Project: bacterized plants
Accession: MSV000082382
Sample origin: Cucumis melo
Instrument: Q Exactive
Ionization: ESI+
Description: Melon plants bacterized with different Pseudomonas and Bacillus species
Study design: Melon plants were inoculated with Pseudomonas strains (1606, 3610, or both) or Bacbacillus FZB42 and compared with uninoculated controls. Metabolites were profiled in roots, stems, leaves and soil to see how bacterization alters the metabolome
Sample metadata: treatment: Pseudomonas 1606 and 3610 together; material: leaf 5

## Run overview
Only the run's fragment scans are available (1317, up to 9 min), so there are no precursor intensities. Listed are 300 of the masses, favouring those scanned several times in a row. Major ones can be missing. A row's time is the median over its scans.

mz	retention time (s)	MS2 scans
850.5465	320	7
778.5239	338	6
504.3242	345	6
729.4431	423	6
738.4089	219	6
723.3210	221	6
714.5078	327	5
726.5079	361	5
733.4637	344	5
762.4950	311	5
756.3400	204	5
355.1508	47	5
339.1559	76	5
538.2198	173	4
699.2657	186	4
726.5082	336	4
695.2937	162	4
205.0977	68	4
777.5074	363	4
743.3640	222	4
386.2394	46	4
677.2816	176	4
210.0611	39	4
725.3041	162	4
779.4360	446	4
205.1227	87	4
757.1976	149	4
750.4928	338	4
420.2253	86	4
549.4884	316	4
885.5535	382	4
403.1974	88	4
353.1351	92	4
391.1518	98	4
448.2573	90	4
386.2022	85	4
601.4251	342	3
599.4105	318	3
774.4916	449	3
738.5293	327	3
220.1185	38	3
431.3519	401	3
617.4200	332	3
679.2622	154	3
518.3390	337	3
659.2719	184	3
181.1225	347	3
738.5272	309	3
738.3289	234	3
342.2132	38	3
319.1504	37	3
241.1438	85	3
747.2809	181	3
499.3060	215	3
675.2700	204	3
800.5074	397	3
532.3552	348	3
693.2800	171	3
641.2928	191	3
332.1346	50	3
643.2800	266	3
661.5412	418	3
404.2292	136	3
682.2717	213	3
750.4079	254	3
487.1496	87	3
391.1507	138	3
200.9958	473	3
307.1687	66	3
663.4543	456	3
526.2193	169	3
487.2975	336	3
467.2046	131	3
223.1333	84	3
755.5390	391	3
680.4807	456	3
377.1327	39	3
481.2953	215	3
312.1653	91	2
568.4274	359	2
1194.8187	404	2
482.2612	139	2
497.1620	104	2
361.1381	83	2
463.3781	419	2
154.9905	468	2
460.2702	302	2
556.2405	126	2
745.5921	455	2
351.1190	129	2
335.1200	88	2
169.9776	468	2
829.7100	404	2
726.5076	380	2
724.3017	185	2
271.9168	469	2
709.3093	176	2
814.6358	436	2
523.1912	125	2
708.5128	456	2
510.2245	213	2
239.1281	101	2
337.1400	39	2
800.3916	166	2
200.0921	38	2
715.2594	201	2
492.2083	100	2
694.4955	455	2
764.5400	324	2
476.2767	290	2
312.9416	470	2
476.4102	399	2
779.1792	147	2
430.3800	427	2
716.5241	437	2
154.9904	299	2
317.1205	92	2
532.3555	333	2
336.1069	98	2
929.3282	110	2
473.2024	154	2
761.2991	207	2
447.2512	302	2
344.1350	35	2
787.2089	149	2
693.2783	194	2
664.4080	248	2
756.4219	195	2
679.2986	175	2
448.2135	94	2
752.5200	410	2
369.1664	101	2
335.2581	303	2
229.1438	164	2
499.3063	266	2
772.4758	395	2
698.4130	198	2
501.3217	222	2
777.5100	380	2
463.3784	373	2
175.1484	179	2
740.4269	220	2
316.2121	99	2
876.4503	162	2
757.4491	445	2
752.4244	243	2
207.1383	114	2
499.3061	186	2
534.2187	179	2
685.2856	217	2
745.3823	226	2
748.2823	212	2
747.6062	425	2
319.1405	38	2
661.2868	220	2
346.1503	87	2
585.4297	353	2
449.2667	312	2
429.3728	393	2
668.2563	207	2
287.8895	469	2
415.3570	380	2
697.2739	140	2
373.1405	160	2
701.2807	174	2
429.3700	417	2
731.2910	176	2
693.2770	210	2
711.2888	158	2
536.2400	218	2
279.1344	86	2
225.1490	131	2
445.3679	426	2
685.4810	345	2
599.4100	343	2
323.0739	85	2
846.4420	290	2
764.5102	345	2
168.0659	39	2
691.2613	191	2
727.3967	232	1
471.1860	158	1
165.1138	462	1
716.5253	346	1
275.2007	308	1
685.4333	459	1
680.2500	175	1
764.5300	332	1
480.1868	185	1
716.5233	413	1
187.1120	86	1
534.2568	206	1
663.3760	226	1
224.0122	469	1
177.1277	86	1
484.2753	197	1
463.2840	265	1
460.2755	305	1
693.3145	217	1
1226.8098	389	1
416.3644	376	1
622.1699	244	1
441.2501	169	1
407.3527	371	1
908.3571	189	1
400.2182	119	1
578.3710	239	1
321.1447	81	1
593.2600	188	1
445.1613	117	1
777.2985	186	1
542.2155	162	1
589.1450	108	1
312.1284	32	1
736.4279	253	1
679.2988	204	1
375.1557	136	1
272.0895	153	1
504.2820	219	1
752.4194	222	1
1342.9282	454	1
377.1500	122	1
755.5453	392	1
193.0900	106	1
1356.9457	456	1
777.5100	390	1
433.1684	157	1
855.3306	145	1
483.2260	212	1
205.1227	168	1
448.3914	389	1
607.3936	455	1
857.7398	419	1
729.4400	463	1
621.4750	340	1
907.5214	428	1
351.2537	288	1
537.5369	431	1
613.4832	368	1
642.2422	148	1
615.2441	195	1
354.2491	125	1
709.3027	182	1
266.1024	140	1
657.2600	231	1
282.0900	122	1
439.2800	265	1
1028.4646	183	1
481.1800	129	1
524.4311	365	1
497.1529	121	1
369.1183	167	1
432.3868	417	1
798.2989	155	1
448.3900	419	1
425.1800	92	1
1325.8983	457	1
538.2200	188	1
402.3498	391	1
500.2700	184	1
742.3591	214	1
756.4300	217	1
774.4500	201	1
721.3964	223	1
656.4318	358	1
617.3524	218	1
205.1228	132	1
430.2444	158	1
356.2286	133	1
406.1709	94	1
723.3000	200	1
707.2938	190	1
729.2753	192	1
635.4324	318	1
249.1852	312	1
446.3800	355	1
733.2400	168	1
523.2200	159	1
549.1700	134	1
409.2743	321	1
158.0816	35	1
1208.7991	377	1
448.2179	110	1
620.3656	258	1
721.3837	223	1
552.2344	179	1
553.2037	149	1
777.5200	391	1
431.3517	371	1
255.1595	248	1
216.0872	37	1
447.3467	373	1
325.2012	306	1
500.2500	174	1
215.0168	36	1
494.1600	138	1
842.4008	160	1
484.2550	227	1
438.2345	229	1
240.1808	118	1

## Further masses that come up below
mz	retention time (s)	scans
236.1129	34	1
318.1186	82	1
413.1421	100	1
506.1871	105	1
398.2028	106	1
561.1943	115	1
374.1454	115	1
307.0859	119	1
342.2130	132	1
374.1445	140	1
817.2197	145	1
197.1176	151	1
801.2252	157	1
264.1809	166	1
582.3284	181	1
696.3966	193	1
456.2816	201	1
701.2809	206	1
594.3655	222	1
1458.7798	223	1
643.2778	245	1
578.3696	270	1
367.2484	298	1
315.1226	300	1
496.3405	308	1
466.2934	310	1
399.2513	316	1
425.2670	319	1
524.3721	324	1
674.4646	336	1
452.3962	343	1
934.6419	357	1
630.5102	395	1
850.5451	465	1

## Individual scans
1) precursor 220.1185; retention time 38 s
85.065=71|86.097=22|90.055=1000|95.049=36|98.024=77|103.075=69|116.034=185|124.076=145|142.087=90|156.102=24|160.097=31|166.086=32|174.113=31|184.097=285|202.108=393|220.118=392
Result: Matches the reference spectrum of pantothenic acid. Formula C9H17NO5, ion [M+H]+, structure CC(C)(CO)C(O)C(=O)NCCC(=O)O. Class: Organic oxygen compounds > Organooxygen compounds.
Peak formulas, by exact mass:
  85.065 C5H9O+ (loss of C4H9NO4)
  86.097 C5H12N+ (loss of C4H6O5)
  90.055 C3H8NO2+ (loss of C6H10O3)
  95.049 C6H7O+
  98.024 C4H4NO2+
  103.075 C5H11O2+ (loss of C4H7NO3)
  116.034 C4H6NO3+ (loss of C5H12O2)
  124.076 C7H10NO+
  142.087 C7H12NO2+ (loss of C2H6O3)
  156.102 C8H14NO2+ (loss of CH2O2 + H2O)
  160.097 C7H14NO3+ (loss of C2H4O2)
  166.086 C9H12NO2+ (loss of 3 H2O)
  174.113 C8H16NO3+ (loss of CH2O2)
  184.097 C9H14NO3+ (loss of 2 H2O)
  202.108 C9H16NO4+ (loss of H2O)
  220.118 C9H18NO5+ (precursor)

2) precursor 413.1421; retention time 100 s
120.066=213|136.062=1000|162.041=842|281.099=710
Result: [M+H]+ of C15H20N6O8, probably N6-Threonylcarbamoyladenosine, CC(O)C(NC(=O)Nc1ncnc2c1ncn2C1OC(CO)C(O)C1O)C(=O)O. Confidence 0.76. Class: Purine nucleosides.
Chance of each structure for C15H20N6O8 [M+H]+:
  N6-Threonylcarbamoyladenosine, CC(O)C(NC(=O)Nc1ncnc2c1ncn2C1OC(CO)C(O)C1O)C(=O)O: 0.76
  other: 0.24
Peak formulas, by exact mass:
  120.066 C4H10NO3+
  136.062 C5H6N5+ protonated adenine
  162.041 C6H4N5O+
  281.099 C10H13N6O4+ (loss of C5H8O4)

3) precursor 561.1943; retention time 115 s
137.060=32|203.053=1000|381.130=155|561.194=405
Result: Likely Tanegoside (Not validated), COc1cc(C2OCC(C(OC3OC(CO)C(O)C(O)C3O)c3ccc(O)c(OC)c3)C2CO)ccc1O or a close isomer (C26H34O12, [M+Na]+). Confidence 0.86. Class: Lignan glycosides.
Chance of each structure for C26H34O12 [M+Na]+:
  Tanegoside (Not validated), COc1cc(C2OCC(C(OC3OC(CO)C(O)C(O)C3O)c3ccc(O)c(OC)c3)C2CO)ccc1O: 0.18
  other: 0.82
Peak formulas, by exact mass:
  203.053 C6H12NaO6+
  561.194 C26H34NaO12+ (precursor)

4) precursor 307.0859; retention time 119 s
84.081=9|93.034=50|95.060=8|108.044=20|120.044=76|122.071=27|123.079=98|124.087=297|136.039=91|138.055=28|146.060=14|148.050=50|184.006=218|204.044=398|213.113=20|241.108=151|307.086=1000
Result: [M+H]+ of C13H14N4O3S, probably Cc1cc(C)nc(NS(=O)(=O)c2ccc(NC=O)cc2)n1. Confidence 0.73. Class: Benzene and substituted derivatives.
Chance of each structure for C13H14N4O3S [M+H]+:
  Cc1cc(C)nc(NS(=O)(=O)c2ccc(NC=O)cc2)n1: 0.73
  other: 0.27
Peak formulas, by exact mass:
  93.034 C6H5O+
  108.044 C6H6NO+ (loss of C7H9N3O2S)
  120.044 C7H6NO+ (loss of C6H9N3O2S)
  122.071 C6H8N3+ (loss of C7H7NO3S)
  123.079 C6H9N3+•
  124.087 C6H10N3+ (loss of C7H5NO3S)
  136.039 C7H6NO2+ (loss of C6H9N3OS)
  138.055 C7H8NO2+ (loss of C6H7N3OS)
  148.050 C7H6N3O+ (loss of C6H9NO2S)
  184.006 C7H6NO3S+ (loss of C6H9N3)
  204.044 C6H10N3O3S+ (loss of C7H5N)
  213.113 C12H13N4+ (loss of CH2O3S)
  241.108 C13H13N4O+ (loss of H2O2S)
  307.086 C13H15N4O3S+ (precursor)

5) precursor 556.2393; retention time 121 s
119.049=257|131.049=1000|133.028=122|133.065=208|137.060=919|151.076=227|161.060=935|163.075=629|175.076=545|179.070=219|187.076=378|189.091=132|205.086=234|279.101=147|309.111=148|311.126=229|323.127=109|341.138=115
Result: Tentatively COc1cc(C(OC2OC(CO)C(O)C(O)C2O)C(CO)Oc2ccc(C=CCO)cc2OC)ccc1O or a related isomer (C26H34O12, [M+NH4]+). Confidence 0.53.
Peak formulas, by exact mass:
  119.049 C8H7O+
  131.049 C9H7O+
  133.028 C8H5O2+
  133.065 C9H9O+
  137.060 C8H9O2+
  151.076 C9H11O2+
  161.060 C10H9O2+
  163.075 C10H11O2+
  175.076 C11H11O2+
  179.070 C10H11O3+
  187.076 C12H11O2+
  189.091 C12H13O2+
  205.086 C12H13O3+
  279.101 C18H15O3+

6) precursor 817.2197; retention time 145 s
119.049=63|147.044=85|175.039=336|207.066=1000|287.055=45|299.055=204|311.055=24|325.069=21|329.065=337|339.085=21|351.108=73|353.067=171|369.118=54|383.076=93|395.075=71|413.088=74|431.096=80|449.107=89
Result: Tentatively 7-O-(6-sinapoylglucosyl)isoorientin, COc1cc(C=CC(=O)OCC2OC(Oc3cc4oc(-c5ccc(O)c(O)c5)cc(=O)c4c(O)c3C3OC(CO)C(O)C(O)C3O)C(O)C(O)C2O)cc(OC)c1O or a related isomer (C38H40O20, [M+H]+). Confidence 0.53. Class: Flavonoids.
Chance of each structure for C38H40O20 [M+H]+:
  7-O-(6-sinapoylglucosyl)isoorientin, COc1cc(C=CC(=O)OCC2OC(Oc3cc4oc(-c5ccc(O)c(O)c5)cc(=O)c4c(O)c3C3OC(CO)C(O)C(O)C3O)C(O)C(O)C2O)cc(OC)c1O: 0.27
  other: 0.73
Peak formulas, by exact mass:
  119.049 C8H7O+
  147.044 C9H7O2+
  175.039 C10H7O3+
  207.066 C11H11O4+
  287.055 C15H11O6+
  299.055 C16H11O6+
  329.065 C17H13O7+
  351.108 C17H19O8+
  353.067 C19H13O7+
  369.118 C17H21O9+
  383.076 C20H15O8+
  413.088 C21H17O9+
  431.096 C21H19O10+
  449.107 C21H21O11+

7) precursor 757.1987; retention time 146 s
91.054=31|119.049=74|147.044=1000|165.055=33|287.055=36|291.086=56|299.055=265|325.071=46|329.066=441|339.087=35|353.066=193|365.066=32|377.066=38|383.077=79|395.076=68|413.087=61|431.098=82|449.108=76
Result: [M+H]+ of C36H36O18: Isoorientin 2''-[p-coumaroyl-(->6)-glucoside], O=C(C=Cc1ccc(O)cc1)OCC1OC(OC2C(c3c(O)cc4oc(-c5ccc(O)c(O)c5)cc(=O)c4c3O)OC(CO)C(O)C2O)C(O)C(O)C1O, or an isomer much like it. Confidence 0.99. Class: Flavonoids.
Chance of each structure for C36H36O18 [M+H]+:
  Isoorientin 2''-[p-coumaroyl-(->6)-glucoside], O=C(C=Cc1ccc(O)cc1)OCC1OC(OC2C(c3c(O)cc4oc(-c5ccc(O)c(O)c5)cc(=O)c4c3O)OC(CO)C(O)C2O)C(O)C(O)C1O: 0.10
  O=C(C=Cc1ccc(O)cc1)OCC1OC(Oc2cc3oc(-c4ccc(O)c(O)c4)cc(=O)c3c(O)c2C2OC(CO)C(O)C(O)C2O)C(O)C(O)C1O (in silico): 0.07
  other: 0.83
Peak formulas, by exact mass:
  119.049 C8H7O+
  147.044 C9H7O2+
  291.086 C15H15O6+
  299.055 C16H11O6+
  325.071 C18H13O6+
  329.066 C17H13O7+
  353.066 C19H13O7+
  383.077 C20H15O8+
  395.076 C21H15O8+
  413.087 C21H17O9+
  431.098 C21H19O10+
  449.108 C21H21O11+

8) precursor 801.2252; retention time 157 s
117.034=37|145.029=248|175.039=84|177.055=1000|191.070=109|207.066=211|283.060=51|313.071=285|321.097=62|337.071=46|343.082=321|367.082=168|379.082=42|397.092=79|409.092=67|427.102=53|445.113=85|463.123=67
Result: Tentatively 6'''-O-Sinapoylsaponarin, COc1cc(C=CC(=O)OCC2OC(Oc3cc4oc(-c5ccc(O)cc5)cc(=O)c4c(O)c3C3OC(CO)C(O)C(O)C3O)C(O)C(O)C2O)cc(OC)c1O or a related isomer (C38H40O19, [M+H]+). Confidence 0.52. Class: Flavonoids.
Chance of each structure for C38H40O19 [M+H]+:
  6'''-O-Sinapoylsaponarin, COc1cc(C=CC(=O)OCC2OC(Oc3cc4oc(-c5ccc(O)cc5)cc(=O)c4c(O)c3C3OC(CO)C(O)C(O)C3O)C(O)C(O)C2O)cc(OC)c1O: 0.14
  2''-O-(6-sinapoylglucosyl)isovitexin, COc1cc(C=CC(=O)OCC2OC(OC3C(c4c(O)cc5oc(-c6ccc(O)cc6)cc(=O)c5c4O)OC(CO)C(O)C3O)C(O)C(O)C2O)cc(OC)c1O: 0.09
  other: 0.77
Peak formulas, by exact mass:
  145.029 C9H5O2+
  175.039 C10H7O3+
  177.055 C10H9O3+
  191.070 C11H11O3+
  207.066 C11H11O4+
  283.060 C16H11O5+
  313.071 C17H13O6+
  321.097 C16H17O7+
  337.071 C19H13O6+
  343.082 C18H15O7+
  367.082 C20H15O7+
  379.082 C21H15O7+
  397.092 C21H17O8+
  409.092 C22H17O8+
  427.102 C22H19O9+
  445.113 C22H21O10+
  463.123 C22H23O11+

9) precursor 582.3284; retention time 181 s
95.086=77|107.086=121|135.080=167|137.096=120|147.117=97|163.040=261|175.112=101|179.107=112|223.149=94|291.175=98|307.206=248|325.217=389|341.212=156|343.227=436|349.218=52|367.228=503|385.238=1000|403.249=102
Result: Tentatively CC(=O)C1C(O)CC2(C)C3CC=C4C(CC(OC5OC(CO)C(O)C(O)C5O)C(=O)C4(C)C)C3(C)C(=O)CC12C or a related isomer (C30H44O10, [M+NH4]+). Confidence 0.51. Class: Steroids and steroid derivatives.
Chance of each structure for C30H44O10 [M+NH4]+:
  CC(=O)C1C(O)CC2(C)C3CC=C4C(CC(OC5OC(CO)C(O)C(O)C5O)C(=O)C4(C)C)C3(C)C(=O)CC12C: 0.39
  other: 0.61
Peak formulas, by exact mass:
  95.086 C7H11+
  107.086 C8H11+
  135.080 C9H11O+
  137.096 C9H13O+
  147.117 C11H15+
  163.040 C9H7O3+
  175.112 C12H15O+
  179.107 C11H15O2+
  223.149 C17H19+
  291.175 C21H23O+
  307.206 C22H27O+
  325.217 C22H29O2+
  341.212 C22H29O3+
  343.227 C22H31O3+
  385.238 C24H33O4+ (loss of C6H15NO6)
  403.249 C24H35O5+ (loss of C6H13NO5)

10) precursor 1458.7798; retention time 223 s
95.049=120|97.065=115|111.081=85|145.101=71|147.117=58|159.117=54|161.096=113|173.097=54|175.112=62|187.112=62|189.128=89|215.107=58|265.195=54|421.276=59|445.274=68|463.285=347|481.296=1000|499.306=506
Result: Tentatively Cucurbitacin B 2-O-beta-D-glucoside, CC(=O)OC(C)(C)C=CC(=O)C(C)(O)C1C(O)CC2(C)C3CC=C4C(CC(OC5OC(CO)C(O)C(O)C5O)C(=O)C4(C)C)C3(C)C(=O)CC12C or a related isomer (C38H56O13, [2M+NH4]+). Confidence 0.69. Class: Steroids and steroid derivatives. This ion alone may not settle the call.
Peak formulas, by exact mass:
  95.049 C6H7O+
  97.065 C6H9O+
  111.081 C7H11O+
  145.101 C11H13+
  147.117 C11H15+
  159.117 C12H15+
  161.096 C11H13O+
  173.097 C12H13O+
  175.112 C12H15O+
  187.112 C13H15O+
  189.128 C13H17O+
  215.107 C14H15O2+
  265.195 C20H25+
  445.274 C30H37O3+
  463.285 C30H39O4+
  481.296 C30H41O5+
  499.306 C30H43O6+

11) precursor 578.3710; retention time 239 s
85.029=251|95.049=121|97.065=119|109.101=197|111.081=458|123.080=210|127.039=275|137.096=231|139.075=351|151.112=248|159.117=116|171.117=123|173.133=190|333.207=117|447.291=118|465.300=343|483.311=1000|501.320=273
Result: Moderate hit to Cucurbitacin q1, CC(=O)OC(C)(C)C=CC(=O)C(C)(O)C1C(O)CC2(C)C3CC=C4C(CC(O)C(O)C4(C)C)C3(C)C(=O)CC12C; C32H48O8 as [M+NH4]+. The formula is firmer than the structure. Belongs to Lipids and lipid-like molecules / Steroids and steroid derivatives.
Peak formulas, by exact mass:
  95.049 C6H7O+
  97.065 C6H9O+
  109.101 C8H13+
  111.081 C7H11O+
  123.080 C8H11O+
  137.096 C9H13O+
  139.075 C8H11O2+
  151.112 C10H15O+
  159.117 C12H15+
  171.117 C13H15+
  173.133 C13H17+
  333.207 C20H29O4+
  447.291 C30H39O3+
  465.300 C30H41O4+
  483.311 C30H43O5+
  501.320 C30H45O6+ (loss of C2H7NO2)

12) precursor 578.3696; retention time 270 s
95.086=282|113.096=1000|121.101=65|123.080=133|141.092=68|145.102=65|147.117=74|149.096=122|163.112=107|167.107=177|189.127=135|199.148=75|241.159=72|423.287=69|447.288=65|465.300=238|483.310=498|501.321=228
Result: Formula C32H48O8, ion [M+NH4]+. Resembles Dihydrocucurbitacin b (CC(=O)OC(C)(C)CCC(=O)C(C)(O)C1C(O)CC2(C)C3CC=C4C(CC(O)C(=O)C4(C)C)C3(C)C(=O)CC12C) but not peak for peak; possibly an isomer. Belongs to Lipids and lipid-like molecules > Steroids and steroid derivatives.
Peak formulas, by exact mass:
  95.086 C7H11+
  113.096 C7H13O+
  121.101 C9H13+
  123.080 C8H11O+
  141.092 C8H13O2+
  145.102 C11H13+
  147.117 C11H15+
  149.096 C10H13O+
  163.112 C11H15O+
  167.107 C10H15O2+
  189.127 C13H17O+
  199.148 C15H19+
  447.288 C30H39O3+
  465.300 C30H41O4+
  483.310 C30H43O5+
  501.321 C30H45O6+ (loss of C2H7NO2)

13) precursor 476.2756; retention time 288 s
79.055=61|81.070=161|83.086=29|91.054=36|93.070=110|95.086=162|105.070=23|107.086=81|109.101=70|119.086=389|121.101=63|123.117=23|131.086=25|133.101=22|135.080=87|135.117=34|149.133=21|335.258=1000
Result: Level 3: LPE 18:3 | C23H42NO7P | [M+H]+.
Peak formulas, by exact mass:
  79.055 C6H7+
  81.070 C6H9+
  93.070 C7H9+
  95.086 C7H11+
  107.086 C8H11+
  109.101 C8H13+
  119.086 C9H11+
  121.101 C9H13+
  135.080 C9H11O+
  335.258 C21H35O3+ (loss of C2H8NO4P)

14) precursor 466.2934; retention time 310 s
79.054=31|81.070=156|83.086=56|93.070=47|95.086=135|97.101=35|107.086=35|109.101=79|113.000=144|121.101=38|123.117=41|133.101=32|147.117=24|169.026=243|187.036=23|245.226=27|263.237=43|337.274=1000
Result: Tentatively CCCCCC=CCC=CCCCCCCCC(=O)OCC(O)COP(=O)(O)OC or a related isomer (C22H41O7P, [M+NH4]+). Confidence 0.52. Class: Glycerophospholipids.
Peak formulas, by exact mass:
  81.070 C6H9+
  83.086 C6H11+
  93.070 C7H9+
  95.086 C7H11+
  109.101 C8H13+
  113.000 CH6O4P+
  123.117 C9H15+
  169.026 C4H10O5P+
  263.237 C18H31O+
  337.274 C21H37O3+

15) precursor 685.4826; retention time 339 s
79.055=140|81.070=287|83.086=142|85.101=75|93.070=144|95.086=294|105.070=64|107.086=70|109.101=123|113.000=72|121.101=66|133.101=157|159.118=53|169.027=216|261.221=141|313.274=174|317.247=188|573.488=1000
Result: Tentatively CCC=CCC=CCC=CCCCCCCCC(=O)OC(COC(=O)CCCCCCCCCCCCCCC)COP(=O)(O)OC or a related isomer (C38H69O8P, [M+H]+). Confidence 0.56. Class: Glycerophospholipids.
Peak formulas, by exact mass:
  79.055 C6H7+
  81.070 C6H9+
  83.086 C6H11+
  85.101 C6H13+
  93.070 C7H9+
  95.086 C7H11+
  105.070 C8H9+
  107.086 C8H11+
  109.101 C8H13+
  113.000 CH6O4P+
  121.101 C9H13+
  133.101 C10H13+
  159.118 C12H15+
  169.027 C4H10O5P+
  261.221 C18H29O+
  313.274 C19H37O3+
  317.247 C21H33O2+
  573.488 C37H65O4+ (loss of CH5O4P)

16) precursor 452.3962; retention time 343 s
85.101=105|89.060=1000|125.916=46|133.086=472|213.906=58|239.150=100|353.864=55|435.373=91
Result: Likely CCCCCCCCCCCCCCOCCOCCOCCOCCOCCO or a close isomer (C24H50O6, [M+NH4]+). Confidence 0.72. Class: Organooxygen compounds.
Peak formulas, by exact mass:
  85.101 C6H13+
  239.150 C10H23O6+

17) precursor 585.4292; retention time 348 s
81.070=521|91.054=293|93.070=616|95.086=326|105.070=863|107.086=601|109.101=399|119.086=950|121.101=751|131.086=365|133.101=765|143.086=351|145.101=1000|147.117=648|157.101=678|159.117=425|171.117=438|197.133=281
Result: Neutral formula C40H56O3 ([M+H]+); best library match Antheraxanthin, SMILES CC(C=CC=C(C)C=CC1=C(C)CC(O)CC1(C)C)=CC=CC=C(C)C=CC=C(C)C=CC12OC1(C)CC(O)CC2(C)C. Class: Lipids and lipid-like molecules / Prenol lipids.
Peak formulas, by exact mass:
  93.070 C7H9+
  95.086 C7H11+
  105.070 C8H9+
  107.086 C8H11+
  109.101 C8H13+
  119.086 C9H11+
  121.101 C9H13+
  131.086 C10H11+
  133.101 C10H13+
  143.086 C11H11+
  145.101 C11H13+
  147.117 C11H15+
  157.101 C12H13+
  159.117 C12H15+
  171.117 C13H15+
  197.133 C15H17+

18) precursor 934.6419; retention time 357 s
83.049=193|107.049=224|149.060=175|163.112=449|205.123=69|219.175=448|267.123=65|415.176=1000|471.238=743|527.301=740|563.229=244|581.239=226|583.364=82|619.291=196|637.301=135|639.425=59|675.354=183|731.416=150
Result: [M+NH4]+ of C56H84O10, probably CC(C)(C)c1cc(CCC(=O)OCC(CO)(COC(=O)CCc2cc(C(C)(C)C)c(O)c(C(C)(C)C)c2)COC(=O)CCc2cc(C(C)(C)C)c(O)c(C(C)(C)C)c2)cc(C(C)(C)C)c1O. Confidence 0.75.
Chance of each structure for C56H84O10 [M+NH4]+:
  CC(C)(C)c1cc(CCC(=O)OCC(CO)(COC(=O)CCc2cc(C(C)(C)C)c(O)c(C(C)(C)C)c2)COC(=O)CCc2cc(C(C)(C)C)c(O)c(C(C)(C)C)c2)cc(C(C)(C)C)c1O: 0.75
  other: 0.25
Peak formulas, by exact mass:
  83.049 C5H7O+
  107.049 C7H7O+ hydroxybenzyl
  149.060 C9H9O2+
  163.112 C11H15O+
  205.123 C13H17O2+
  219.175 C15H23O+
  267.123 C14H19O5+
  415.176 C23H27O7+
  471.238 C27H35O7+
  527.301 C31H43O7+
  581.239 C32H37O10+
  583.364 C35H51O7+
  637.301 C36H45O10+
  639.425 C39H59O7+

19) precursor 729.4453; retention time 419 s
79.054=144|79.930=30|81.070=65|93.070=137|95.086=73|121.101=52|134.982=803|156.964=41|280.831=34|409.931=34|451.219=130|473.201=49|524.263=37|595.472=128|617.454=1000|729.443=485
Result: Likely CCC=CCC=CCC=CCCCCCCCC(=O)OCC(COP(=O)(O)OC)OC(=O)CCCCCCCC=CCC=CCC=CCC or a close isomer (C40H67O8P, [M+Na]+). Confidence 0.83. Class: Glycerophospholipids. This scan alone may not settle the call.
Chance of each structure for C40H67O8P [M+Na]+:
  CCC=CCC=CCC=CCCCCCCCC(=O)OCC(COP(=O)(O)OC)OC(=O)CCCCCCCC=CCC=CCC=CCC: 0.42
  CCC=CCC=CCC=CCC=CCCCCCCC(=O)OC(COC(=O)CCCCCCCC=CCC=CCCC)COP(=O)(O)OC: 0.06
  other: 0.52
Peak formulas, by exact mass:
  79.054 C6H7+
  81.070 C6H9+
  93.070 C7H9+
  95.086 C7H11+
  121.101 C9H13+
  134.982 CH5NaO4P+
  729.443 C40H67NaO8P+ (precursor)

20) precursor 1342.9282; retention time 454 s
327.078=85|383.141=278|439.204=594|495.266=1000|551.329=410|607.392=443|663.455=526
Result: [2M+NH4]+ of C42H63O4P; best candidate, uncertain: Tris(2,4-di-tert-butylphenyl)phosphate, CC(C)(C)c1ccc(OP(=O)(Oc2ccc(C(C)(C)C)cc2C(C)(C)C)Oc2ccc(C(C)(C)C)cc2C(C)(C)C)c(C(C)(C)C)c1. This ion alone may not settle the call. Confidence 0.63.
Peak formulas, by exact mass:
  327.078 C18H16O4P+
  383.141 C22H24O4P+
  439.204 C26H32O4P+
  495.266 C30H40O4P+

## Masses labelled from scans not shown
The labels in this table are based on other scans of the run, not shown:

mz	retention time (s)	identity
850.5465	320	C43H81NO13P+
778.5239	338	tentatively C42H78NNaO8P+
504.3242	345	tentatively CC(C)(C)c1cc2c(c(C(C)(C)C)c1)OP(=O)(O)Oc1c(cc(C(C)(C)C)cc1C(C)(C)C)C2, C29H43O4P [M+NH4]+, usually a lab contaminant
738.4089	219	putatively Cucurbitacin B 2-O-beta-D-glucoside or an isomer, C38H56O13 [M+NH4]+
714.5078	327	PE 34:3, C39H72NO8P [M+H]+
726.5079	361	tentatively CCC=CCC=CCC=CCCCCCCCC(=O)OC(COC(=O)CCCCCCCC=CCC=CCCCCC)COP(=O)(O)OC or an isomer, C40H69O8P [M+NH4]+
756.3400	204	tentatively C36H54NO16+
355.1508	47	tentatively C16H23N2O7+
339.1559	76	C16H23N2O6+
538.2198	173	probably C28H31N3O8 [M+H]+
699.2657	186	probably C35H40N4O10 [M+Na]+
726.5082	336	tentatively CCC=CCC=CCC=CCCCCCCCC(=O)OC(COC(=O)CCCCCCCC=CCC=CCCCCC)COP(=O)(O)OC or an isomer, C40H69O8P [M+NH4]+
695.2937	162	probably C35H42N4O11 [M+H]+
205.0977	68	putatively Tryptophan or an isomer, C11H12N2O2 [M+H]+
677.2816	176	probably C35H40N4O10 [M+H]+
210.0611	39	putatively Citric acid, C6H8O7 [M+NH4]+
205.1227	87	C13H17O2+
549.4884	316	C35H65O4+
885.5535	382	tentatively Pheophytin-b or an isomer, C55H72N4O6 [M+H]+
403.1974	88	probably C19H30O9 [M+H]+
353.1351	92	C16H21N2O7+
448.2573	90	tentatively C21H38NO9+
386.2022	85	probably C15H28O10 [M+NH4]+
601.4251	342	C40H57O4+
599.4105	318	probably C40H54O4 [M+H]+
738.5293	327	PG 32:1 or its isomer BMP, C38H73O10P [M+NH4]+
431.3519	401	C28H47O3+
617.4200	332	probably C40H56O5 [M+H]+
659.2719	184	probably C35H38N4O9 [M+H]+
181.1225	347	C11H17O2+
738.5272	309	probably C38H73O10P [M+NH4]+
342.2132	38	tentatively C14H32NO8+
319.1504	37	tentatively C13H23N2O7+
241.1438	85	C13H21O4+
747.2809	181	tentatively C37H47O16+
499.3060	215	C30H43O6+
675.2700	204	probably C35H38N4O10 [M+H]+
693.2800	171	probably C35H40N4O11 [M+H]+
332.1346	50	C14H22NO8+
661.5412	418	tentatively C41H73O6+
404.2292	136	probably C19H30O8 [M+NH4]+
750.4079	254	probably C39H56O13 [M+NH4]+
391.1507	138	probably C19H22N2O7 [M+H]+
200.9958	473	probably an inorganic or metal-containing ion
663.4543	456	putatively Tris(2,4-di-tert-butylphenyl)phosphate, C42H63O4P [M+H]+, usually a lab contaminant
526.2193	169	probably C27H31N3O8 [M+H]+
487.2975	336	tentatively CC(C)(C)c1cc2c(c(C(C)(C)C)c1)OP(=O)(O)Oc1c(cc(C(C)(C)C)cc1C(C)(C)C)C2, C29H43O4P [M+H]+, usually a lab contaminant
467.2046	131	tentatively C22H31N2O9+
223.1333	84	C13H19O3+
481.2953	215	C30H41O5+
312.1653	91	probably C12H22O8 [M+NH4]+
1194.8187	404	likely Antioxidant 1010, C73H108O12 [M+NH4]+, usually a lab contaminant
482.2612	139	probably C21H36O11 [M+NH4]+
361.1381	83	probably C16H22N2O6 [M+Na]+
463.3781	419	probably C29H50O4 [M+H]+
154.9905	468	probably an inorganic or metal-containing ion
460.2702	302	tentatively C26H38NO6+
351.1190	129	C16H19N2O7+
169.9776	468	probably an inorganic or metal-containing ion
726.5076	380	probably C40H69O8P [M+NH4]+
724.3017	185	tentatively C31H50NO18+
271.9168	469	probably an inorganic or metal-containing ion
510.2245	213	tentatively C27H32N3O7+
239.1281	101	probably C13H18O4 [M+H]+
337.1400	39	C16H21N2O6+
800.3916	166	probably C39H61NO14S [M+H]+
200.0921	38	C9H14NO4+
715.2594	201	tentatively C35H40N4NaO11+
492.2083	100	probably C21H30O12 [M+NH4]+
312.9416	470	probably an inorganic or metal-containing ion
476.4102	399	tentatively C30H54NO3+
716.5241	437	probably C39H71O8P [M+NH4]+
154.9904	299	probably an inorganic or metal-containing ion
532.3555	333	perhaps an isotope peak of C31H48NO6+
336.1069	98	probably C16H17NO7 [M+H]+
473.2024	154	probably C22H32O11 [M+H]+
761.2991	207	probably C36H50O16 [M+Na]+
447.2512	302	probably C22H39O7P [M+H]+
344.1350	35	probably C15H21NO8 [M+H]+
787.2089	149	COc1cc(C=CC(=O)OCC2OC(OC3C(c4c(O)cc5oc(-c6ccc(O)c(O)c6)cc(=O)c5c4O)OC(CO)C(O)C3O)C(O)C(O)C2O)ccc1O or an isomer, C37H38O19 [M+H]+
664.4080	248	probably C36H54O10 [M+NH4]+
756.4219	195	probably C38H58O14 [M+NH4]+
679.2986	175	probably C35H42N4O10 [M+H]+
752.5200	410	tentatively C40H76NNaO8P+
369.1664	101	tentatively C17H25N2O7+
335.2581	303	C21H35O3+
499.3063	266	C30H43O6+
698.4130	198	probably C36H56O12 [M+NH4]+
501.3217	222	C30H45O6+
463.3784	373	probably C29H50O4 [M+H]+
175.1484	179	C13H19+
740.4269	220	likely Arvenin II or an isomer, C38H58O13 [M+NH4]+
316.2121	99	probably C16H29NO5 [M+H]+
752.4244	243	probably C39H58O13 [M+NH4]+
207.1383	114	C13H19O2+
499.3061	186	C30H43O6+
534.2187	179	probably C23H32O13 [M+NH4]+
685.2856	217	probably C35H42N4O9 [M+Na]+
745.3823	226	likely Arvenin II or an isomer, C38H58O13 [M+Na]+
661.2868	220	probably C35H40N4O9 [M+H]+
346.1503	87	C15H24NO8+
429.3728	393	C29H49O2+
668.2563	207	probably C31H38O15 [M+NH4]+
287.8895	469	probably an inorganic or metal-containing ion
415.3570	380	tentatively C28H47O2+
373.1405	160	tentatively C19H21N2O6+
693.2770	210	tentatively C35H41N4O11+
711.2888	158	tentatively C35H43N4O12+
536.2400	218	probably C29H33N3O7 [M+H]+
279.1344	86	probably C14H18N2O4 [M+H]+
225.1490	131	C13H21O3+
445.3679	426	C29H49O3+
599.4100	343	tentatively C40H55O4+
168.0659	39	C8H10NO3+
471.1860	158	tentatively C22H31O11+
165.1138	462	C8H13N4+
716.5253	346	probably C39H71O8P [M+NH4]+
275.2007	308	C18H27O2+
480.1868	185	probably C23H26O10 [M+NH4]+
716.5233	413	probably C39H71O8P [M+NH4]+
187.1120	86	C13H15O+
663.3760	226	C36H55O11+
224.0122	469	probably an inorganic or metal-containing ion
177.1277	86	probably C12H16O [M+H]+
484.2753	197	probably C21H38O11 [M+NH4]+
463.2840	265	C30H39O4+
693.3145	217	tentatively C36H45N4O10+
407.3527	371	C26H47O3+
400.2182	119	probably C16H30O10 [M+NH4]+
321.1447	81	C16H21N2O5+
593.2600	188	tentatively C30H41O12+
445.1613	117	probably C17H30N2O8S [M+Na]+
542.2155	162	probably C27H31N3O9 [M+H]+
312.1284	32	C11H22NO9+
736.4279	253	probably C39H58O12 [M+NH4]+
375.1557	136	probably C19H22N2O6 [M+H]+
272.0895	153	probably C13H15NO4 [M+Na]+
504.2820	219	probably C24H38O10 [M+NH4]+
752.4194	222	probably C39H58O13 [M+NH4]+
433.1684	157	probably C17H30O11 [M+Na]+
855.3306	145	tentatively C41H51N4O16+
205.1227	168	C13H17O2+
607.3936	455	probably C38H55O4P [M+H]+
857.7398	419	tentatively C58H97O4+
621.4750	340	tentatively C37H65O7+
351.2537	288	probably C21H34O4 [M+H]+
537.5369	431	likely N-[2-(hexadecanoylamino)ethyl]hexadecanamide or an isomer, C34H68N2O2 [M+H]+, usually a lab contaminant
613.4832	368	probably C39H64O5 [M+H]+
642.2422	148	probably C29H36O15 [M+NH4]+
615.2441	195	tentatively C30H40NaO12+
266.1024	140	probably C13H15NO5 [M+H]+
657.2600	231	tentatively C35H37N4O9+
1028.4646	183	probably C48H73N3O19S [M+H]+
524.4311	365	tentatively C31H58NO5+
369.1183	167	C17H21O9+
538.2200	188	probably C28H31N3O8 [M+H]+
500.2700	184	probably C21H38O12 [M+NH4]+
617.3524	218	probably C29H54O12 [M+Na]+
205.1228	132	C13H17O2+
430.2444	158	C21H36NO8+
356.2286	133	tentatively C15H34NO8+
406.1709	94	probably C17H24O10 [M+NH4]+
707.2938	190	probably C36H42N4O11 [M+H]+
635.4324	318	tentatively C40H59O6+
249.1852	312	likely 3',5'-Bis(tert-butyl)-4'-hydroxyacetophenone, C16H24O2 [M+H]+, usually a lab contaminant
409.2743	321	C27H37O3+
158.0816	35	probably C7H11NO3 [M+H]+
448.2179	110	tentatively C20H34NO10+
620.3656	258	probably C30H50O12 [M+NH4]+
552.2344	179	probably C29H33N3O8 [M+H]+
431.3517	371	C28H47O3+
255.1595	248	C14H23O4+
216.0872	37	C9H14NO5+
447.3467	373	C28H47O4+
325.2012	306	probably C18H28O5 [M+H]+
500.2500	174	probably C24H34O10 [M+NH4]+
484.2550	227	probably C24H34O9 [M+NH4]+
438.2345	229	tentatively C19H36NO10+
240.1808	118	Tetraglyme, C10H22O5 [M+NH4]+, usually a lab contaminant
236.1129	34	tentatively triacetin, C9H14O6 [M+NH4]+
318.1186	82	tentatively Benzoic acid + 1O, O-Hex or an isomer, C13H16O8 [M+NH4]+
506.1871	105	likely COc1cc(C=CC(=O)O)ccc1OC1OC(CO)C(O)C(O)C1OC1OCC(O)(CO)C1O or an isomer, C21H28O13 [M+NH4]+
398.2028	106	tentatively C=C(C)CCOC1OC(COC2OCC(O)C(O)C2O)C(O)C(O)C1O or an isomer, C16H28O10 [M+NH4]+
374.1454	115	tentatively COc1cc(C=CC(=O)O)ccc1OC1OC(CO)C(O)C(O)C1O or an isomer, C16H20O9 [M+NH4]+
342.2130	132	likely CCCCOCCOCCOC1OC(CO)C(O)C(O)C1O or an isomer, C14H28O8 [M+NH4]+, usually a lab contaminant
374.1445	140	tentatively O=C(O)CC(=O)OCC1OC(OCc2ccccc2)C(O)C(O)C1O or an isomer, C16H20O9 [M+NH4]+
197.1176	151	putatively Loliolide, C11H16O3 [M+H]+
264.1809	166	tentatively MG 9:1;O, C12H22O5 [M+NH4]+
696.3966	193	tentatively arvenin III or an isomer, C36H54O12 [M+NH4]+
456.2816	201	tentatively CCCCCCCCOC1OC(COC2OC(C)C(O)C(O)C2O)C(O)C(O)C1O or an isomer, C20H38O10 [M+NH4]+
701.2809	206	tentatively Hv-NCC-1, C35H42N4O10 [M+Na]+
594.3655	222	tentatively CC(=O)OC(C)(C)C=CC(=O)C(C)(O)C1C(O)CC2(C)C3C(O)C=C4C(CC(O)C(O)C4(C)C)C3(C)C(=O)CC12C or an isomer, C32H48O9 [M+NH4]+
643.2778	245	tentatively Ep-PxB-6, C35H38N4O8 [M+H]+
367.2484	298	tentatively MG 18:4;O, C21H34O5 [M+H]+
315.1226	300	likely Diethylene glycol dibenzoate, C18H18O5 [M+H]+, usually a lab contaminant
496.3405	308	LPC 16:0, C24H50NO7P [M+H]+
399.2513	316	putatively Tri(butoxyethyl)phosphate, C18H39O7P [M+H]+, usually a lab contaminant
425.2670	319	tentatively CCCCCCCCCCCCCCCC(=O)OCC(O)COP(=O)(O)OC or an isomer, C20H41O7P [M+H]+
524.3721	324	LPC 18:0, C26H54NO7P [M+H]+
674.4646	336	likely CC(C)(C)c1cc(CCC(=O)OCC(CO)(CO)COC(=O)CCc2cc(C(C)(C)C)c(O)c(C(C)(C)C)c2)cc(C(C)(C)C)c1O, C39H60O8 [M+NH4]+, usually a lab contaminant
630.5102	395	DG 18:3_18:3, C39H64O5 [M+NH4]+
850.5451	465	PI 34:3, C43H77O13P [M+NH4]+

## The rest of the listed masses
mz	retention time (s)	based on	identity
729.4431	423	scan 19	likely CCC=CCC=CCC=CCCCCCCCC(=O)OCC(COP(=O)(O)OC)OC(=O)CCCCCCCC=CCC=CCC=CCC or an isomer, C40H67O8P [M+Na]+
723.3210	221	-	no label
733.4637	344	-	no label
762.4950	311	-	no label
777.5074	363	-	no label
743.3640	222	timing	probably [M+Na]+ of the molecule that gives 738.4089 (putatively Cucurbitacin B 2-O-beta-D-glucoside or an isomer)
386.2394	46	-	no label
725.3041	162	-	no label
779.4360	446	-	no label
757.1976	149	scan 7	Isoorientin 2''-[p-coumaroyl-(->6)-glucoside] or an isomer, C36H36O18 [M+H]+
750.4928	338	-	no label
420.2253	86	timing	probably [M+NH4]+ of the molecule that gives 403.1974 (C19H30O9)
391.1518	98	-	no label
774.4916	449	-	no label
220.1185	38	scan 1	putatively pantothenic acid, C9H17NO5 [M+H]+
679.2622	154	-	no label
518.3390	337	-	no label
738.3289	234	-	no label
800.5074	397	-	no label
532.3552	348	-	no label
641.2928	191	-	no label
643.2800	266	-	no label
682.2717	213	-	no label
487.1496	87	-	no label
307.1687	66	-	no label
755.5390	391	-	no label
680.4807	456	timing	probably [M+NH4]+ of the molecule that gives 663.4543 (putatively Tris(2,4-di-tert-butylphenyl)phosphate), usually a lab contaminant
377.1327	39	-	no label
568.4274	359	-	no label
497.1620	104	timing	probably [M+Na]+ of the molecule that gives 492.2083 (C21H30O12)
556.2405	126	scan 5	tentatively COc1cc(C(OC2OC(CO)C(O)C(O)C2O)C(CO)Oc2ccc(C=CCO)cc2OC)ccc1O or an isomer, C26H34O12 [M+NH4]+
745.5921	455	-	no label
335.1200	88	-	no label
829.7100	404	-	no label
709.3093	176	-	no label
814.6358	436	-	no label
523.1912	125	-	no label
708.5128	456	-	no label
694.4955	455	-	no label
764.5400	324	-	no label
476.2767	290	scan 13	LPE 18:3, C23H42NO7P [M+H]+
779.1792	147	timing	probably [M+Na]+ of the molecule that gives 757.1976 (C36H36O18)
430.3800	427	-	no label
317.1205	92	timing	probably [M+Na]+ of the molecule that gives 312.1653 (C12H22O8)
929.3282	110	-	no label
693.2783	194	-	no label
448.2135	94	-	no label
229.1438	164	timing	probably [M+H-H2O]+ of the molecule that gives 264.1809 (tentatively MG 9:1;O)
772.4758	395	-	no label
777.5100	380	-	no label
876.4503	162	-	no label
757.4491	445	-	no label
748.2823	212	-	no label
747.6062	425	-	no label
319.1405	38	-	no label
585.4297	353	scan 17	putatively Antheraxanthin, C40H56O3 [M+H]+
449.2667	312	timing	probably [M+H]+ of the molecule that gives 466.2934 (tentatively CCCCCC=CCC=CCCCCCCCC(=O)OCC(O)COP(=O)(O)OC or an isomer)
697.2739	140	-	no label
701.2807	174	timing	probably [M+Na]+ of the molecule that gives 679.2986 (C35H42N4O10)
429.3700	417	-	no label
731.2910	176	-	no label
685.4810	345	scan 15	tentatively CCC=CCC=CCC=CCCCCCCCC(=O)OC(COC(=O)CCCCCCCCCCCCCCC)COP(=O)(O)OC or an isomer, C38H69O8P [M+H]+
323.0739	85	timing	probably [M+Na]+ of the molecule that gives 318.1186 (tentatively Benzoic acid + 1O, O-Hex or an isomer)
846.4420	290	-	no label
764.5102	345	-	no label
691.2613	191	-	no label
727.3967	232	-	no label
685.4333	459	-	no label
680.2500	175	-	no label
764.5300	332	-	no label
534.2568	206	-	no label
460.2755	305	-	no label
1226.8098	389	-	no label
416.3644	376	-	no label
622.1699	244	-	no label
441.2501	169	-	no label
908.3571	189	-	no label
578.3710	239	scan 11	tentatively Cucurbitacin q1 or an isomer, C32H48O8 [M+NH4]+
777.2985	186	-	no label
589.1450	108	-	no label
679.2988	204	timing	probably [M+H]+ of the molecule that gives 701.2809 (tentatively Hv-NCC-1)
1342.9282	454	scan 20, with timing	probably [2M+NH4]+ of the molecule that gives 663.4543 (putatively Tris(2,4-di-tert-butylphenyl)phosphate), usually a lab contaminant
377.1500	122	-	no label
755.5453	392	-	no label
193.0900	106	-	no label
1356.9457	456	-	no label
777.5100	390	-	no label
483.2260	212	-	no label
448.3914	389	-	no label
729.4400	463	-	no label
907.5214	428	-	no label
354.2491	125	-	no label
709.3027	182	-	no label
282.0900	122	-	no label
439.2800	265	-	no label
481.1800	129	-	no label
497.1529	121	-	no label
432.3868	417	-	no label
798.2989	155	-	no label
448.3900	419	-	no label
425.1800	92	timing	probably [M+Na]+ of the molecule that gives 403.1974 (C19H30O9)
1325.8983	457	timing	probably [2M+H]+ of the molecule that gives 663.4543 (putatively Tris(2,4-di-tert-butylphenyl)phosphate), usually a lab contaminant
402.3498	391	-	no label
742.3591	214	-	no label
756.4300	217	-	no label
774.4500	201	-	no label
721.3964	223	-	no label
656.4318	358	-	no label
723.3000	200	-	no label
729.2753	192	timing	probably [M+Na]+ of the molecule that gives 707.2938 (C36H42N4O11)
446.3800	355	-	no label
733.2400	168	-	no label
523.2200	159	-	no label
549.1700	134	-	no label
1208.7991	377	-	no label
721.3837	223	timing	probably [M+H]+ of the molecule that gives 738.4089 (putatively Cucurbitacin B 2-O-beta-D-glucoside or an isomer)
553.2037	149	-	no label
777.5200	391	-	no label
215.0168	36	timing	probably [M+Na]+ of the molecule that gives 210.0611 (putatively Citric acid)
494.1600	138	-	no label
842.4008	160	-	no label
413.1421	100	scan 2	likely N6-Threonylcarbamoyladenosine, C15H20N6O8 [M+H]+
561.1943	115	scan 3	likely Tanegoside (Not validated) or an isomer, C26H34O12 [M+Na]+
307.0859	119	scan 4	likely Cc1cc(C)nc(NS(=O)(=O)c2ccc(NC=O)cc2)n1, C13H14N4O3S [M+H]+
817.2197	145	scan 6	tentatively 7-O-(6-sinapoylglucosyl)isoorientin or an isomer, C38H40O20 [M+H]+
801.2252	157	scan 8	tentatively 6'''-O-Sinapoylsaponarin or an isomer, C38H40O19 [M+H]+
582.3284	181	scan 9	tentatively CC(=O)C1C(O)CC2(C)C3CC=C4C(CC(OC5OC(CO)C(O)C(O)C5O)C(=O)C4(C)C)C3(C)C(=O)CC12C or an isomer, C30H44O10 [M+NH4]+
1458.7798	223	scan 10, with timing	probably [2M+NH4]+ of the molecule that gives 738.4089 (putatively Cucurbitacin B 2-O-beta-D-glucoside or an isomer)
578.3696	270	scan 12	tentatively Dihydrocucurbitacin b or an isomer, C32H48O8 [M+NH4]+
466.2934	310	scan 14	tentatively CCCCCC=CCC=CCCCCCCCC(=O)OCC(O)COP(=O)(O)OC or an isomer, C22H41O7P [M+NH4]+
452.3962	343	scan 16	likely CCCCCCCCCCCCCCOCCOCCOCCOCCOCCO or an isomer, C24H50O6 [M+NH4]+, usually a lab contaminant
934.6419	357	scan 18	likely CC(C)(C)c1cc(CCC(=O)OCC(CO)(COC(=O)CCc2cc(C(C)(C)C)c(O)c(C(C)(C)C)c2)COC(=O)CCc2cc(C(C)(C)C)c(O)c(C(C)(C)C)c2)cc(C(C)(C)C)c1O, C56H84O10 [M+NH4]+, usually a lab contaminant

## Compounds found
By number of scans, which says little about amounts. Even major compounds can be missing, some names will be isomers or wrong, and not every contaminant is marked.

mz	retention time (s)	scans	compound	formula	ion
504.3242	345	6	tentatively CC(C)(C)c1cc2c(c(C(C)(C)C)c1)OP(=O)(O)Oc1c(cc(C(C)(C)C)cc1C(C)(C)C)C2, usually a lab contaminant	C29H43O4P	[M+NH4]+
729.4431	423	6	likely CCC=CCC=CCC=CCCCCCCCC(=O)OCC(COP(=O)(O)OC)OC(=O)CCCCCCCC=CCC=CCC=CCC or an isomer	C40H67O8P	[M+Na]+
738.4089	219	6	putatively Cucurbitacin B 2-O-beta-D-glucoside or an isomer	C38H56O13	[M+NH4]+
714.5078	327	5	PE 34:3	C39H72NO8P	[M+H]+
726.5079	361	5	tentatively CCC=CCC=CCC=CCCCCCCCC(=O)OC(COC(=O)CCCCCCCC=CCC=CCCCCC)COP(=O)(O)OC or an isomer	C40H69O8P	[M+NH4]+
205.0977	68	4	putatively Tryptophan or an isomer	C11H12N2O2	[M+H]+
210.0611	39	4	putatively Citric acid	C6H8O7	[M+NH4]+
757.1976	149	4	Isoorientin 2''-[p-coumaroyl-(->6)-glucoside] or an isomer	C36H36O18	[M+H]+
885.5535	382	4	tentatively Pheophytin-b or an isomer	C55H72N4O6	[M+H]+
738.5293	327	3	PG 32:1 or its isomer BMP	C38H73O10P	[M+NH4]+
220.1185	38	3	putatively pantothenic acid	C9H17NO5	[M+H]+
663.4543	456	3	putatively Tris(2,4-di-tert-butylphenyl)phosphate, usually a lab contaminant	C42H63O4P	[M+H]+
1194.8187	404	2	likely Antioxidant 1010, usually a lab contaminant	C73H108O12	[M+NH4]+
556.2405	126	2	tentatively COc1cc(C(OC2OC(CO)C(O)C(O)C2O)C(CO)Oc2ccc(C=CCO)cc2OC)ccc1O or an isomer	C26H34O12	[M+NH4]+
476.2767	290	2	LPE 18:3	C23H42NO7P	[M+H]+
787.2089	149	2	COc1cc(C=CC(=O)OCC2OC(OC3C(c4c(O)cc5oc(-c6ccc(O)c(O)c6)cc(=O)c5c4O)OC(CO)C(O)C3O)C(O)C(O)C2O)ccc1O or an isomer	C37H38O19	[M+H]+
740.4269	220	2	likely Arvenin II or an isomer	C38H58O13	[M+NH4]+
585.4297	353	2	putatively Antheraxanthin	C40H56O3	[M+H]+
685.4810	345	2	tentatively CCC=CCC=CCC=CCCCCCCCC(=O)OC(COC(=O)CCCCCCCCCCCCCCC)COP(=O)(O)OC or an isomer	C38H69O8P	[M+H]+
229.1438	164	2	tentatively MG 9:1;O	C12H22O5	probably [M+H-H2O]+
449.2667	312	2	tentatively CCCCCC=CCC=CCCCCCCCC(=O)OCC(O)COP(=O)(O)OC or an isomer	C22H41O7P	probably [M+H]+
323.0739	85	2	tentatively Benzoic acid + 1O, O-Hex or an isomer	C13H16O8	probably [M+Na]+
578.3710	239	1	tentatively Cucurbitacin q1 or an isomer	C32H48O8	[M+NH4]+
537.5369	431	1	likely N-[2-(hexadecanoylamino)ethyl]hexadecanamide or an isomer, usually a lab contaminant	C34H68N2O2	[M+H]+
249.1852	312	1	likely 3',5'-Bis(tert-butyl)-4'-hydroxyacetophenone, usually a lab contaminant	C16H24O2	[M+H]+
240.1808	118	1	Tetraglyme, usually a lab contaminant	C10H22O5	[M+NH4]+
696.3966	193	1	tentatively arvenin III or an isomer	C36H54O12	[M+NH4]+
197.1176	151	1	putatively Loliolide	C11H16O3	[M+H]+
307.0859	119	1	likely Cc1cc(C)nc(NS(=O)(=O)c2ccc(NC=O)cc2)n1	C13H14N4O3S	[M+H]+
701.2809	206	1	tentatively Hv-NCC-1	C35H42N4O10	[M+Na]+
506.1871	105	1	likely COc1cc(C=CC(=O)O)ccc1OC1OC(CO)C(O)C(O)C1OC1OCC(O)(CO)C1O or an isomer	C21H28O13	[M+NH4]+
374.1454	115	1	tentatively COc1cc(C=CC(=O)O)ccc1OC1OC(CO)C(O)C(O)C1O or an isomer	C16H20O9	[M+NH4]+
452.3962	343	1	likely CCCCCCCCCCCCCCOCCOCCOCCOCCOCCO or an isomer, usually a lab contaminant	C24H50O6	[M+NH4]+
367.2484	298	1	tentatively MG 18:4;O	C21H34O5	[M+H]+
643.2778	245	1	tentatively Ep-PxB-6	C35H38N4O8	[M+H]+
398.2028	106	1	tentatively C=C(C)CCOC1OC(COC2OCC(O)C(O)C2O)C(O)C(O)C1O or an isomer	C16H28O10	[M+NH4]+
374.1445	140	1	tentatively O=C(O)CC(=O)OCC1OC(OCc2ccccc2)C(O)C(O)C1O or an isomer	C16H20O9	[M+NH4]+
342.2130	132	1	likely CCCCOCCOCCOC1OC(CO)C(O)C(O)C1O or an isomer, usually a lab contaminant	C14H28O8	[M+NH4]+
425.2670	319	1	tentatively CCCCCCCCCCCCCCCC(=O)OCC(O)COP(=O)(O)OC or an isomer	C20H41O7P	[M+H]+
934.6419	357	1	likely CC(C)(C)c1cc(CCC(=O)OCC(CO)(COC(=O)CCc2cc(C(C)(C)C)c(O)c(C(C)(C)C)c2)COC(=O)CCc2cc(C(C)(C)C)c(O)c(C(C)(C)C)c2)cc(C(C)(C)C)c1O, usually a lab contaminant	C56H84O10	[M+NH4]+
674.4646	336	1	likely CC(C)(C)c1cc(CCC(=O)OCC(CO)(CO)COC(=O)CCc2cc(C(C)(C)C)c(O)c(C(C)(C)C)c2)cc(C(C)(C)C)c1O, usually a lab contaminant	C39H60O8	[M+NH4]+
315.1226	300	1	likely Diethylene glycol dibenzoate, usually a lab contaminant	C18H18O5	[M+H]+
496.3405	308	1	LPC 16:0	C24H50NO7P	[M+H]+
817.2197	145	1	tentatively 7-O-(6-sinapoylglucosyl)isoorientin or an isomer	C38H40O20	[M+H]+
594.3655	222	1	tentatively CC(=O)OC(C)(C)C=CC(=O)C(C)(O)C1C(O)CC2(C)C3C(O)C=C4C(CC(O)C(O)C4(C)C)C3(C)C(=O)CC12C or an isomer	C32H48O9	[M+NH4]+
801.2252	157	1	tentatively 6'''-O-Sinapoylsaponarin or an isomer	C38H40O19	[M+H]+
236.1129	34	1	tentatively triacetin	C9H14O6	[M+NH4]+
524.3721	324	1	LPC 18:0	C26H54NO7P	[M+H]+
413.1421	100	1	likely N6-Threonylcarbamoyladenosine	C15H20N6O8	[M+H]+
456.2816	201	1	tentatively CCCCCCCCOC1OC(COC2OC(C)C(O)C(O)C2O)C(O)C(O)C1O or an isomer	C20H38O10	[M+NH4]+
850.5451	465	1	PI 34:3	C43H77O13P	[M+NH4]+
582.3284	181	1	tentatively CC(=O)C1C(O)CC2(C)C3CC=C4C(CC(OC5OC(CO)C(O)C(O)C5O)C(=O)C4(C)C)C3(C)C(=O)CC12C or an isomer	C30H44O10	[M+NH4]+
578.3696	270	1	tentatively Dihydrocucurbitacin b or an isomer	C32H48O8	[M+NH4]+
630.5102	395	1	DG 18:3_18:3	C39H64O5	[M+NH4]+
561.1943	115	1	likely Tanegoside (Not validated) or an isomer	C26H34O12	[M+Na]+
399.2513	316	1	putatively Tri(butoxyethyl)phosphate, usually a lab contaminant	C18H39O7P	[M+H]+